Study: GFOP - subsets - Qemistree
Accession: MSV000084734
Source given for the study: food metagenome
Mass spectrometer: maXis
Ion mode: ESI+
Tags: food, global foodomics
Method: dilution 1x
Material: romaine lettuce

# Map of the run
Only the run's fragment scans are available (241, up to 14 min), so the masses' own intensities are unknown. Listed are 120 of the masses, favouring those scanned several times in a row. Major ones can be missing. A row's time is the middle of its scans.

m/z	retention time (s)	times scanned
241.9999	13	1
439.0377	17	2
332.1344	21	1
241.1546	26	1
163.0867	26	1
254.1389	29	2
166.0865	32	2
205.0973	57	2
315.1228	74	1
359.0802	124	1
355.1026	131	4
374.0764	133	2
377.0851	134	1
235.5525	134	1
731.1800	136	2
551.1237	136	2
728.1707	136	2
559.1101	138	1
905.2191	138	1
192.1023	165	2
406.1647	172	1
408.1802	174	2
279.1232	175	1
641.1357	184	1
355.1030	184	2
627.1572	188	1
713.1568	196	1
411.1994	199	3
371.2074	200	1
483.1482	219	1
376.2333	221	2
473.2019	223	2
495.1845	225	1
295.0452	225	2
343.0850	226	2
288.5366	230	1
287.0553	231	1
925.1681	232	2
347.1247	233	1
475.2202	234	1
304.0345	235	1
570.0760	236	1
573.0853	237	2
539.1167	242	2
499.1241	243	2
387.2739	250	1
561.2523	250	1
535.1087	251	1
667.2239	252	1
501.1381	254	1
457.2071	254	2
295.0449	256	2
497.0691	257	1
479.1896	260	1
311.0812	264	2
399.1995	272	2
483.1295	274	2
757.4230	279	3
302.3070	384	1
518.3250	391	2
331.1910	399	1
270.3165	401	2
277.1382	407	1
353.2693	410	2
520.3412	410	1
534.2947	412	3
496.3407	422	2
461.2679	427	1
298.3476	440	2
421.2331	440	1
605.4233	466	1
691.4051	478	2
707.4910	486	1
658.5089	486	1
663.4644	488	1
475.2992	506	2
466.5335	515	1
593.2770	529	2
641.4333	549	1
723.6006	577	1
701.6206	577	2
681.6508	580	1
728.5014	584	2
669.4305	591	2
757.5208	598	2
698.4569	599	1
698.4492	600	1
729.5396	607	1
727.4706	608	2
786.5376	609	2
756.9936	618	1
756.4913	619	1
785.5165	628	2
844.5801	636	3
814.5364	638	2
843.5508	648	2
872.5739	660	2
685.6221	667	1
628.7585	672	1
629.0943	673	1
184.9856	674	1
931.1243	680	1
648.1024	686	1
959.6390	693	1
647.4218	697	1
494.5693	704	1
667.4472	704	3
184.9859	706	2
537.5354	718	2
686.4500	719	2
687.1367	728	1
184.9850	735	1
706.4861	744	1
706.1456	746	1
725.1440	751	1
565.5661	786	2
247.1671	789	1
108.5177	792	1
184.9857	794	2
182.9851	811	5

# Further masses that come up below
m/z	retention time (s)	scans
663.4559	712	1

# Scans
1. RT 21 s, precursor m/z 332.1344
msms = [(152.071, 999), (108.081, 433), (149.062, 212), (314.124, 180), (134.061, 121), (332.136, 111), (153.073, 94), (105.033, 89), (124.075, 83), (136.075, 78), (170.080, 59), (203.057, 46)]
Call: [M+H]+ of C14H21NO8; a weak lead is Pyridoxine + O-Hex, Cc1ncc(COC2OC(CO)C(O)C(O)C2O)c(CO)c1O or something close to it. Class: Pyridines and derivatives.
Ranked candidates for C14H21NO8 [M+H]+: 0.24 Pyridoxine + O-Hex, Cc1ncc(COC2OC(CO)C(O)C(O)C2O)c(CO)c1O; 0.06 Cc1ncc(COCC2OC(O)C(O)C(O)C2O)c(CO)c1O; 0.04 Cc1ncc(COC2(CO)OC(CO)C(O)C2O)c(CO)c1O; 0.66 none of these
Fragment ions: 105.033: C7H5O+; 108.081: C7H10N+; 124.075: C7H10NO+; 134.061: C8H8NO+; 136.075: C8H10NO+; 152.071: C8H10NO2+; 314.124: C14H20NO7+; 332.136: C14H22NO8+ (precursor)

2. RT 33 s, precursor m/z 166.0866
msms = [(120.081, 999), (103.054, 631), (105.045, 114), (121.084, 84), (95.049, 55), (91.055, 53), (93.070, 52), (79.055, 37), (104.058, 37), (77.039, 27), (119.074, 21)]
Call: Putatively Phenylalanine (C9H11NO2, [M+H]+): c1cccc(CC(N)C(=O)O)c1 A positional isomer or stereoisomer could give the same spectrum.
Fragment ions: 91.055: C7H7+ benzyl/tropylium; 93.070: C7H9+ (*Cc1ccccc1); 95.049: C6H7O+; 103.054: C8H7+; 120.081: C8H10N+ phenylalanine immonium

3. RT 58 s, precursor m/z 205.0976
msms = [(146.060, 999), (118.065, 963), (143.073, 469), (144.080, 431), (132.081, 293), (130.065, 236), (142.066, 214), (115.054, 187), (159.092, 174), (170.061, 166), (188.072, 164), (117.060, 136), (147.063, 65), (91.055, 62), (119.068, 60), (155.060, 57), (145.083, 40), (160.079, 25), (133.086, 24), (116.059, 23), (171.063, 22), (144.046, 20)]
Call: C11H12N2O2, seen as [M+H]+. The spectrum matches Tryptophan, NC(Cc1c[nH]c2ccccc12)C(=O)O (MSI level 2).
Fragment ions: 91.055: C7H7+; 115.054: C9H7+; 118.065: C8H8N+ (*c1c[nH]c2ccccc12); 130.065: C9H8N+ indolylmethyl (quinolinium); 132.081: C9H10N+ (*Cc1c[nH]c2ccccc12); 142.066: C10H8N+; 143.073: C10H9N+•; 144.080: C10H10N+; 146.060: C9H8NO+; 159.092: C10H11N2+ tryptophan immonium

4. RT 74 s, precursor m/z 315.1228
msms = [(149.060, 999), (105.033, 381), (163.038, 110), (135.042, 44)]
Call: [M+H]+ of C18H18O5, probably Diethylene glycol dibenzoate, O=C(OCCOCCOC(=O)c1ccccc1)c1ccccc1.
Ranked candidates for C18H18O5 [M+H]+: 0.77 Diethylene glycol dibenzoate, O=C(OCCOCCOC(=O)c1ccccc1)c1ccccc1; 0.23 none of these
Fragment ions: 149.060: C9H9O2+ (*CCOC(=O)c1ccccc1); 163.038: C9H7O3+

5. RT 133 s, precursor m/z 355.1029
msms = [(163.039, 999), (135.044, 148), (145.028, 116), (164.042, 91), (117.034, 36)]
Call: Putatively Chlorogenic Acid (C16H18O9, [M+H]+): O=C(C=Cc1ccc(O)c(O)c1)OC1CC(O)(C(=O)O)CC(O)C1O Could also be Cryptochlorogenic acid (O=C(C=Cc1ccc(O)c(O)c1)OC1C(O)CC(O)(C(=O)O)CC1O). Belongs to Organooxygen compounds.
Fragment ions: 117.034: C8H5O+; 135.044: C8H7O2+; 145.028: C9H5O2+; 163.039: C9H7O3+

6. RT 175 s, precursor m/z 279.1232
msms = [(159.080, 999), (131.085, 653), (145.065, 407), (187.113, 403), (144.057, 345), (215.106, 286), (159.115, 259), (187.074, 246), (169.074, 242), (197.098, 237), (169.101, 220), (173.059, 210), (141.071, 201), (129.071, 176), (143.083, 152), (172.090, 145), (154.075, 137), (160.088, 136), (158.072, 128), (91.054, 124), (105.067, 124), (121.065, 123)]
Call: [M+H]+ of C15H18O5; best candidate, uncertain: 11-B,13-Dihydro-lactucin, CC1=C2C(=O)C=C(CO)C2C2OC(=O)C(C)C2C(O)C1.
Ranked candidates for C15H18O5 [M+H]+: 0.51 11-B,13-Dihydro-lactucin, CC1=C2C(=O)C=C(CO)C2C2OC(=O)C(C)C2C(O)C1; 0.04 CC1=CC(=O)C2=C(CO)CC(O)C3C(C)C(=O)OC3C12; 0.45 none of these
Fragment ions: 91.054: C7H7+; 121.065: C8H9O+; 129.071: C10H9+; 131.085: C10H11+; 141.071: C11H9+; 144.057: C10H8O+•; 145.065: C10H9O+; 159.080: C11H11O+; 160.088: C11H12O+•; 169.101: C13H13+; 173.059: C11H9O2+; 187.113: C13H15O+; 215.106: C14H15O2+

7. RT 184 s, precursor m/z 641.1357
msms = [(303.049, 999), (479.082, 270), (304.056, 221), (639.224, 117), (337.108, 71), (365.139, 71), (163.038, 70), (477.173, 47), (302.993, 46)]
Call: [M+H]+ of C27H28O18; a weak lead is Quercetin 3-glucuronide-7-glucoside, O=C(O)C1OC(Oc2c(-c3ccc(O)c(O)c3)oc3cc(OC4OC(CO)C(O)C(O)C4O)cc(O)c3c2=O)C(O)C(O)C1O or something close to it.
Fragment ions: 303.049: C15H11O7+; 337.108: C20H17O5+; 365.139: C22H21O5+; 479.082: C21H19O13+

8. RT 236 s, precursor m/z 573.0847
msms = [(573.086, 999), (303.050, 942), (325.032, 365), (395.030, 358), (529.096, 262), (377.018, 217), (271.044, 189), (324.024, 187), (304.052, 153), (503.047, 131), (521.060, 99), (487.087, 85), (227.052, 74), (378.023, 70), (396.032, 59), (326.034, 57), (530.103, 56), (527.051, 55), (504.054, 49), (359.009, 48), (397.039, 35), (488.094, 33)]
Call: [M+Na]+ of C24H22O15; probably Quercetin 3-O-malonylglucoside, O=C(O)CC(=O)OCC1OC(Oc2c(-c3ccc(O)c(O)c3)oc3cc(O)cc(O)c3c2=O)C(O)C(O)C1O or a near isomer.
Fragment ions: 227.052: C8H12NaO6+; 271.044: C11H11O8+; 303.050: C15H11O7+; 324.024: C15H9NaO7+•; 325.032: C15H10NaO7+; 359.009: C9H11O15+; 487.087: C23H19O12+; 503.047: C22H15O14+; 529.096: C23H22NaO13+; 573.086: C24H22NaO15+ (precursor)

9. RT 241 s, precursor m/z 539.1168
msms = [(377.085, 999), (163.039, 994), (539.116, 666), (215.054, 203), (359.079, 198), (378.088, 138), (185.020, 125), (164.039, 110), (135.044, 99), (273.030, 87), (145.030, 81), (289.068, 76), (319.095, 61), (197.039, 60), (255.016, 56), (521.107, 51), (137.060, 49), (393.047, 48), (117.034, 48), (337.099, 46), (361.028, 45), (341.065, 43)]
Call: [M+Na]+ of C25H24O12: Isochlorogenic acid A, O=C(C=Cc1ccc(O)c(O)c1)OC1CC(O)(C(=O)O)CC(OC(=O)C=Cc2ccc(O)c(O)c2)C1O, or an isomer much like it.
Ranked candidates for C25H24O12 [M+Na]+: 0.25 Isochlorogenic acid A, O=C(C=Cc1ccc(O)c(O)c1)OC1CC(O)(C(=O)O)CC(OC(=O)C=Cc2ccc(O)c(O)c2)C1O; 0.12 O=C(C=Cc1ccc(O)c(O)c1)OC1CC(OC(=O)C=Cc2ccc(O)c(O)c2)C(O)C(O)(C(=O)O)C1; 0.09 1,4-Dicaffeoylquinic acid, O=C(C=Cc1ccc(O)c(O)c1)OC1C(O)CC(OC(=O)C=Cc2ccc(O)c(O)c2)(C(=O)O)CC1O; 0.06 O=C(C=Cc1ccc(O)c(O)c1)OC1CCC(OC(=O)C=Cc2ccc(O)c(O)c2)(C(=O)O)C(O)C1O; 0.05 O=C(C=Cc1ccc(O)c(O)c1)OC1CC(O)(C(=O)O)CC(O)C1OC(=O)C=Cc1cccc(O)c1O; 0.43 none of these
Fragment ions: 117.034: C8H5O+; 135.044: C8H7O2+; 137.060: C8H9O2+; 163.039: C9H7O3+; 185.020: C9H6NaO3+; 289.068: C13H14NaO6+; 319.095: C18H16NaO4+; 341.065: C18H13O7+; 377.085: C16H18NaO9+; 521.107: C25H22NaO11+; 539.116: C25H24NaO12+ (precursor)

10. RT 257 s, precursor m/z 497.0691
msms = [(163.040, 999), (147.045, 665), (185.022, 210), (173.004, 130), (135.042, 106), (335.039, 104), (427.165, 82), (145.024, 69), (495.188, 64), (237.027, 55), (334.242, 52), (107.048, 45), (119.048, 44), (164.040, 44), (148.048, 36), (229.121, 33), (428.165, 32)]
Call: [M+Na]+ of C22H18O12; best candidate, uncertain: Chicoric acid, O=C(C=Cc1ccc(O)c(O)c1)OC(C(=O)O)C(OC(=O)C=Cc1ccc(O)c(O)c1)C(=O)O.
Ranked candidates for C22H18O12 [M+Na]+: 0.64 Chicoric acid, O=C(C=Cc1ccc(O)c(O)c1)OC(C(=O)O)C(OC(=O)C=Cc1ccc(O)c(O)c1)C(=O)O; 0.36 none of these
Fragment ions: 107.048: C7H7O+; 119.048: C6H8NaO+; 135.042: C6H8NaO2+; 147.045: C9H7O2+; 163.040: C9H7O3+; 185.022: C9H6NaO3+; 335.039: C15H11O9+

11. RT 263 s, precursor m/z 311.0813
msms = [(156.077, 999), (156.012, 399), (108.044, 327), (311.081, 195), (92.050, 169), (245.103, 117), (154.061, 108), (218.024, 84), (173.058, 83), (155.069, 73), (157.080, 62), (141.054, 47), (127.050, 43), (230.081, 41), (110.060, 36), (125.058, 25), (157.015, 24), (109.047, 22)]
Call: [M+H]+ of C12H14N4O4S, probably Sulfadimethoxine, COc1cc(NS(=O)(=O)c2ccc(N)cc2)nc(OC)n1.
Ranked candidates for C12H14N4O4S [M+H]+: 0.79 Sulfadimethoxine, COc1cc(NS(=O)(=O)c2ccc(N)cc2)nc(OC)n1; 0.09 sulphamoprine, COc1cc(OC)nc(NS(=O)(=O)c2ccc(N)cc2)n1; 0.05 Sulfadoxine, COc1ncnc(NS(=O)(=O)c2ccc(N)cc2)c1OC; 0.07 none of these
Fragment ions: 92.050: C6H6N+ (*c1ccc(N)cc1); 108.044: C6H6NO+; 127.050: C5H7N2O2+; 141.054: C7H9O3+; 154.061: C6H8N3O2+ (*Nc1cc(OC)nc(OC)n1); 156.012: C6H6NO2S+ (*S(=O)(=O)c1ccc(N)cc1); 156.077: C6H10N3O2+ (*Nc1cc(OC)nc(OC)n1); 218.024: C6H8N3O4S+ (*S(=O)(=O)Nc1cc(OC)nc(OC)n1); 245.103: C12H13N4O2+; 311.081: C12H15N4O4S+ (precursor)

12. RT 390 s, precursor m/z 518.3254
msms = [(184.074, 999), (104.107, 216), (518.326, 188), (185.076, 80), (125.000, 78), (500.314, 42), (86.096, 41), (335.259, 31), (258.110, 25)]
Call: LPC 18:3, C26H48NO7P, [M+H]+; lysophosphatidylcholine by its class-specific fragments. The chain is known only by its carbons and double bonds.
Fragment ions: 86.096: C5H12N+; 104.107: C5H14NO+; 125.000: C2H6O4P+; 184.074: C5H15NO4P+; 500.314: C26H47NO6P+; 518.326: C26H49NO7P+ (precursor)

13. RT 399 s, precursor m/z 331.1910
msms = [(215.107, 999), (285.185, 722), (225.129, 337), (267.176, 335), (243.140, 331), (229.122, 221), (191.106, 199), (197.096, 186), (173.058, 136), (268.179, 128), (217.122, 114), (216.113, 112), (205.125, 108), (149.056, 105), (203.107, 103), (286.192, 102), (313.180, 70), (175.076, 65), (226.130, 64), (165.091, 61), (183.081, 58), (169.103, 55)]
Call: Putatively carnosol (C20H26O4, [M+H]+): CC(C)c1cc2c(c(O)c1O)C13CCCC(C)(C)C1CC2OC3=O. Belongs to Prenol lipids.
Fragment ions: 165.091: C10H13O2+; 175.076: C11H11O2+; 183.081: C13H11O+; 191.106: C12H15O2+; 197.096: C14H13O+; 203.107: C13H15O2+; 215.107: C14H15O2+; 217.122: C14H17O2+; 229.122: C15H17O2+; 285.185: C19H25O2+; 313.180: C20H25O3+

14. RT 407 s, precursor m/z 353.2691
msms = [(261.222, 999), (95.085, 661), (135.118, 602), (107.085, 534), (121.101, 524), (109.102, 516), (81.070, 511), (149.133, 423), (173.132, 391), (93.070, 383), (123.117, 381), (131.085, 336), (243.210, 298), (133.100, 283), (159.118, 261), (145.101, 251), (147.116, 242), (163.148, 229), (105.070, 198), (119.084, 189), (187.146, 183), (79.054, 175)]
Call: Lipid MG 18:3 (C21H36O4, [M+H]+); chains and positions are not fixed.
Fragment ions: 79.054: C6H7+; 81.070: C6H9+; 93.070: C7H9+; 95.085: C7H11+; 105.070: C8H9+; 107.085: C8H11+; 109.102: C8H13+; 121.101: C9H13+; 123.117: C9H15+; 131.085: C10H11+; 133.100: C10H13+; 145.101: C11H13+; 147.116: C11H15+; 149.133: C11H17+; 163.148: C12H19+; 173.132: C13H17+; 261.222: C18H29O+

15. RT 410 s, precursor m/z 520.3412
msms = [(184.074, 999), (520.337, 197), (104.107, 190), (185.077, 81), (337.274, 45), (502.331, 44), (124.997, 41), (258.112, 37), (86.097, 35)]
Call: Lipid: LPC 18:2 (C26H50NO7P, [M+H]+).
Fragment ions: 104.107: C5H14NO+; 184.074: C5H15NO4P+; 337.274: C21H37O3+; 502.331: C26H49NO6P+; 520.337: C26H51NO7P+ (precursor)

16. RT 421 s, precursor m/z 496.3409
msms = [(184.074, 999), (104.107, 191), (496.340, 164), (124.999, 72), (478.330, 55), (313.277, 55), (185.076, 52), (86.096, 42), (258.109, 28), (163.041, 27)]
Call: Fragments are those of a lysophosphatidylcholine. Mass fits LPC 16:0, C24H50NO7P, as [M+H]+.
Fragment ions: 86.096: C5H12N+; 104.107: C5H14NO+; 124.999: C2H6O4P+; 184.074: C5H15NO4P+; 478.330: C24H49NO6P+; 496.340: C24H51NO7P+ (precursor)

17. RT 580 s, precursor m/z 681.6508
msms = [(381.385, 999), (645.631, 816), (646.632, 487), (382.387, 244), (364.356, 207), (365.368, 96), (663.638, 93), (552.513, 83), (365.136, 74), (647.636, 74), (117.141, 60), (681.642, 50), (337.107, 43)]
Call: [M+H]+ of C42H84N2O4; a weak lead is CCCCCCC(O)CCCCCCCCCCC(=O)NCCCCCCNC(=O)CCCCCCCCCCC(O)CCCCCC or something close to it.
Fragment ions: 364.356: C24H46NO+; 381.385: C24H49N2O+; 645.631: C42H81N2O2+; 663.638: C42H83N2O3+

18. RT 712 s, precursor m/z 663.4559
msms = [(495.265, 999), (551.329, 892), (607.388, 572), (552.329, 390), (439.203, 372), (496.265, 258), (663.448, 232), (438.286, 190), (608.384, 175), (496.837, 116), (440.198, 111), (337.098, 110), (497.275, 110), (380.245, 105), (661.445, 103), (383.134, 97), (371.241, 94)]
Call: [M+H]+ of C42H63O4P, probably Tris(2,4-di-tert-butylphenyl)phosphate, CC(C)(C)c1ccc(OP(=O)(Oc2ccc(C(C)(C)C)cc2C(C)(C)C)Oc2ccc(C(C)(C)C)cc2C(C)(C)C)c(C(C)(C)C)c1. Class: Organic phosphoric acids and derivatives.
Ranked candidates for C42H63O4P [M+H]+: 0.82 Tris(2,4-di-tert-butylphenyl)phosphate, CC(C)(C)c1ccc(OP(=O)(Oc2ccc(C(C)(C)C)cc2C(C)(C)C)Oc2ccc(C(C)(C)C)cc2C(C)(C)C)c(C(C)(C)C)c1; 0.18 none of these
Fragment ions: 337.098: C20H18O3P+; 439.203: C26H32O4P+; 495.265: C30H40O4P+; 551.329: C34H48O4P+

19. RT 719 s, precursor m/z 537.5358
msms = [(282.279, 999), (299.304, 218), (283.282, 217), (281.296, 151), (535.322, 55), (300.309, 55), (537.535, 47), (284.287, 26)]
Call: [M+H]+ of C34H68N2O2; a weak lead is N-[2-(hexadecanoylamino)ethyl]hexadecanamide, CCCCCCCCCCCCCCCC(=O)NCCNC(=O)CCCCCCCCCCCCCCC or something close to it. Class: Fatty Acyls. A better scan would help confirm this.
Fragment ions: 281.296: C18H37N2+; 282.279: C18H36NO+; 537.535: C34H69N2O2+ (precursor)

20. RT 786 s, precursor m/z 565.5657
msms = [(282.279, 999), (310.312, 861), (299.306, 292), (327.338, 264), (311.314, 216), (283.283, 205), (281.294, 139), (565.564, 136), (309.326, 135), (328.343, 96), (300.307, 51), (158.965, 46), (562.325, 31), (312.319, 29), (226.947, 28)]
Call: [M+H]+ of C36H72N2O2; a weak lead is N-[2-(hexadecanoylamino)ethyl]octadecanamide, CCCCCCCCCCCCCCCCCC(=O)NCCNC(=O)CCCCCCCCCCCCCCC or something close to it. Class: Fatty Acyls.
Fragment ions: 281.294: C18H37N2+; 282.279: C18H36NO+; 299.306: C18H39N2O+; 309.326: C20H41N2+; 327.338: C20H43N2O+; 565.564: C36H73N2O2+ (precursor)

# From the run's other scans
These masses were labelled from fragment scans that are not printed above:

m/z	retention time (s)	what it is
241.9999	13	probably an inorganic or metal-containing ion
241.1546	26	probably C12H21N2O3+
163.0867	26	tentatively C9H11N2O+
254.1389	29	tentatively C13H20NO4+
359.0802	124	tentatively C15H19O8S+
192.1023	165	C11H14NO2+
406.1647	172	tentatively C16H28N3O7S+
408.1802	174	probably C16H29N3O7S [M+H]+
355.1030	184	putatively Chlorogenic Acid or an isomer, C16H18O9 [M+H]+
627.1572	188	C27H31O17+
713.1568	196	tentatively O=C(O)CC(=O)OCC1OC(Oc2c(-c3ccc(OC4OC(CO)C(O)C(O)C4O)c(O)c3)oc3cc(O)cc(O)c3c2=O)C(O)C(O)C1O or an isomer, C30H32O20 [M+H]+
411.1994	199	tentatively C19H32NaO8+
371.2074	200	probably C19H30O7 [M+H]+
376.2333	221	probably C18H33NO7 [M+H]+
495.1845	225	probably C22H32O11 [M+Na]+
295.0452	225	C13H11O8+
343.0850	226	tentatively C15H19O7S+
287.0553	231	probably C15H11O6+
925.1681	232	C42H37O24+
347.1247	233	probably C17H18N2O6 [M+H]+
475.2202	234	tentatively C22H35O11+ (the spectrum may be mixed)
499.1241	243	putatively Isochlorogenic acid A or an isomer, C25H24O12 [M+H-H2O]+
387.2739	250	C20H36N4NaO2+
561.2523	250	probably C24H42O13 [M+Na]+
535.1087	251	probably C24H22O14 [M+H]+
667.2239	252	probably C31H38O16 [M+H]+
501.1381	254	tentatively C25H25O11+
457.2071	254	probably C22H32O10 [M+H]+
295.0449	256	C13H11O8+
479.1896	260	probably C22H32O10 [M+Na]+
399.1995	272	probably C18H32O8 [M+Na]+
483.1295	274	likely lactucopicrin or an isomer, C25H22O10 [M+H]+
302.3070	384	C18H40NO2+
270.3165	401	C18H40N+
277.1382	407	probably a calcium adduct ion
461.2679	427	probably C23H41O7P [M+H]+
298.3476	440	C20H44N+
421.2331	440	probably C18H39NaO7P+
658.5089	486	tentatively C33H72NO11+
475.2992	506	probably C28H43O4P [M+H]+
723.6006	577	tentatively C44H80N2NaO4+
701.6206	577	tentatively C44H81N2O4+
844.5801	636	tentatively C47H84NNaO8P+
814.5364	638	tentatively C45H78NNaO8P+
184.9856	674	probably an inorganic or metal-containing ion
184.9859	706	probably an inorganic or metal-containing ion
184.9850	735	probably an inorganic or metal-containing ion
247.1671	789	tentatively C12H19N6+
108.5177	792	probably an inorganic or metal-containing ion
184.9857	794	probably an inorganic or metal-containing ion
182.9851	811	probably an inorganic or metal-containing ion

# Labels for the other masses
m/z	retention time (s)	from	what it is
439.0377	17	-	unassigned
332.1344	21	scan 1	tentatively Pyridoxine + O-Hex or an isomer, C14H21NO8 [M+H]+
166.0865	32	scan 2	putatively Phenylalanine, C9H11NO2 [M+H]+
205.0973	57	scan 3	putatively Tryptophan, C11H12N2O2 [M+H]+
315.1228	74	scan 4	likely Diethylene glycol dibenzoate, C18H18O5 [M+H]+, usually a lab contaminant
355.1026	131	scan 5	putatively Chlorogenic Acid or an isomer, C16H18O9 [M+H]+
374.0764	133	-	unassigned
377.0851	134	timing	probably [M+Na]+ of the molecule that gives 355.1026 (putatively Chlorogenic Acid or an isomer)
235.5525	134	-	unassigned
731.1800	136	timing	probably [2M+Na]+ of the molecule that gives 355.1026 (putatively Chlorogenic Acid or an isomer)
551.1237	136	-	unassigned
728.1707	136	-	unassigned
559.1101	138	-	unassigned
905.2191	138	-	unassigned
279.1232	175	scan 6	tentatively 11-B,13-Dihydro-lactucin, C15H18O5 [M+H]+
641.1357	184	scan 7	tentatively Quercetin 3-glucuronide-7-glucoside or an isomer, C27H28O18 [M+H]+
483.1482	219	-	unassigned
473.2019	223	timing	probably [M+H]+ of the molecule that gives 495.1845 (C22H32O11)
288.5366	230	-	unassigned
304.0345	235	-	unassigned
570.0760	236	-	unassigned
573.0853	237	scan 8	likely Quercetin 3-O-malonylglucoside or an isomer, C24H22O15 [M+Na]+
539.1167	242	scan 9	Isochlorogenic acid A or an isomer, C25H24O12 [M+Na]+
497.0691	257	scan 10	tentatively Chicoric acid, C22H18O12 [M+Na]+
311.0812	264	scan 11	likely Sulfadimethoxine, C12H14N4O4S [M+H]+, often an added standard
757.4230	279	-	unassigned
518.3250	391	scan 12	LPC 18:3, C26H48NO7P [M+H]+
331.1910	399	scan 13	putatively carnosol, C20H26O4 [M+H]+
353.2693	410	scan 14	MG 18:3, C21H36O4 [M+H]+
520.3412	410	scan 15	LPC 18:2, C26H50NO7P [M+H]+
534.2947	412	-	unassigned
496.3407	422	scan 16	LPC 16:0, C24H50NO7P [M+H]+
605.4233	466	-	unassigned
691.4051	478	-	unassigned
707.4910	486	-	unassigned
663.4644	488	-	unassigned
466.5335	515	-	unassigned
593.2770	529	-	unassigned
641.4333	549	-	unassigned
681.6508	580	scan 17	tentatively CCCCCCC(O)CCCCCCCCCCC(=O)NCCCCCCNC(=O)CCCCCCCCCCC(O)CCCCCC or an isomer, C42H84N2O4 [M+H]+, usually a lab contaminant
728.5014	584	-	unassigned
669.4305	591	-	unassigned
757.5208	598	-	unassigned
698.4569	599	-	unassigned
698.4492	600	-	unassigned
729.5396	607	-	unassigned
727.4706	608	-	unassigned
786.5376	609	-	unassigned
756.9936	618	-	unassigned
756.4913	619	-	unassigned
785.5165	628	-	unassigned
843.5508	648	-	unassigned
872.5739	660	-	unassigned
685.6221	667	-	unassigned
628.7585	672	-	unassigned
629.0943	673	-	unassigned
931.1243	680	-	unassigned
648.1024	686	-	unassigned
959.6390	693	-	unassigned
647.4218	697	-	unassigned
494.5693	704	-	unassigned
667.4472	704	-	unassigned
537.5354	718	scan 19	tentatively N-[2-(hexadecanoylamino)ethyl]hexadecanamide or an isomer, C34H68N2O2 [M+H]+, usually a lab contaminant
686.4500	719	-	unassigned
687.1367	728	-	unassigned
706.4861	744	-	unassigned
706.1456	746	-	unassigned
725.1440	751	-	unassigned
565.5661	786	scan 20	tentatively N-[2-(hexadecanoylamino)ethyl]octadecanamide or an isomer, C36H72N2O2 [M+H]+, usually a lab contaminant
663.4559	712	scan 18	likely Tris(2,4-di-tert-butylphenyl)phosphate, C42H63O4P [M+H]+, usually a lab contaminant

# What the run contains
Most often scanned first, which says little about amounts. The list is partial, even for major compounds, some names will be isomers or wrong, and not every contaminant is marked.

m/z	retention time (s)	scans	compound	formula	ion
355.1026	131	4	putatively Chlorogenic Acid or an isomer	C16H18O9	[M+H]+
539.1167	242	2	Isochlorogenic acid A or an isomer	C25H24O12	[M+Na]+
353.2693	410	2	MG 18:3	C21H36O4	[M+H]+
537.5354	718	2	tentatively N-[2-(hexadecanoylamino)ethyl]hexadecanamide or an isomer, usually a lab contaminant	C34H68N2O2	[M+H]+
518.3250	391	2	LPC 18:3	C26H48NO7P	[M+H]+
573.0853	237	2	likely Quercetin 3-O-malonylglucoside or an isomer	C24H22O15	[M+Na]+
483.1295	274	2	likely lactucopicrin or an isomer	C25H22O10	[M+H]+
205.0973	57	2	putatively Tryptophan	C11H12N2O2	[M+H]+
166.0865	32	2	putatively Phenylalanine	C9H11NO2	[M+H]+
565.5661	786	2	tentatively N-[2-(hexadecanoylamino)ethyl]octadecanamide or an isomer, usually a lab contaminant	C36H72N2O2	[M+H]+
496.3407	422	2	LPC 16:0	C24H50NO7P	[M+H]+
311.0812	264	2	likely Sulfadimethoxine, often an added standard	C12H14N4O4S	[M+H]+
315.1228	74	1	likely Diethylene glycol dibenzoate, usually a lab contaminant	C18H18O5	[M+H]+
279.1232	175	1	tentatively 11-B,13-Dihydro-lactucin	C15H18O5	[M+H]+
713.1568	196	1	tentatively O=C(O)CC(=O)OCC1OC(Oc2c(-c3ccc(OC4OC(CO)C(O)C(O)C4O)c(O)c3)oc3cc(O)cc(O)c3c2=O)C(O)C(O)C1O or an isomer	C30H32O20	[M+H]+
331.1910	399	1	putatively carnosol	C20H26O4	[M+H]+
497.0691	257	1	tentatively Chicoric acid	C22H18O12	[M+Na]+
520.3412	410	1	LPC 18:2	C26H50NO7P	[M+H]+
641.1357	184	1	tentatively Quercetin 3-glucuronide-7-glucoside or an isomer	C27H28O18	[M+H]+
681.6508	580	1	tentatively CCCCCCC(O)CCCCCCCCCCC(=O)NCCCCCCNC(=O)CCCCCCCCCCC(O)CCCCCC or an isomer, usually a lab contaminant	C42H84N2O4	[M+H]+
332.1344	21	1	tentatively Pyridoxine + O-Hex or an isomer	C14H21NO8	[M+H]+
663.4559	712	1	likely Tris(2,4-di-tert-butylphenyl)phosphate, usually a lab contaminant	C42H63O4P	[M+H]+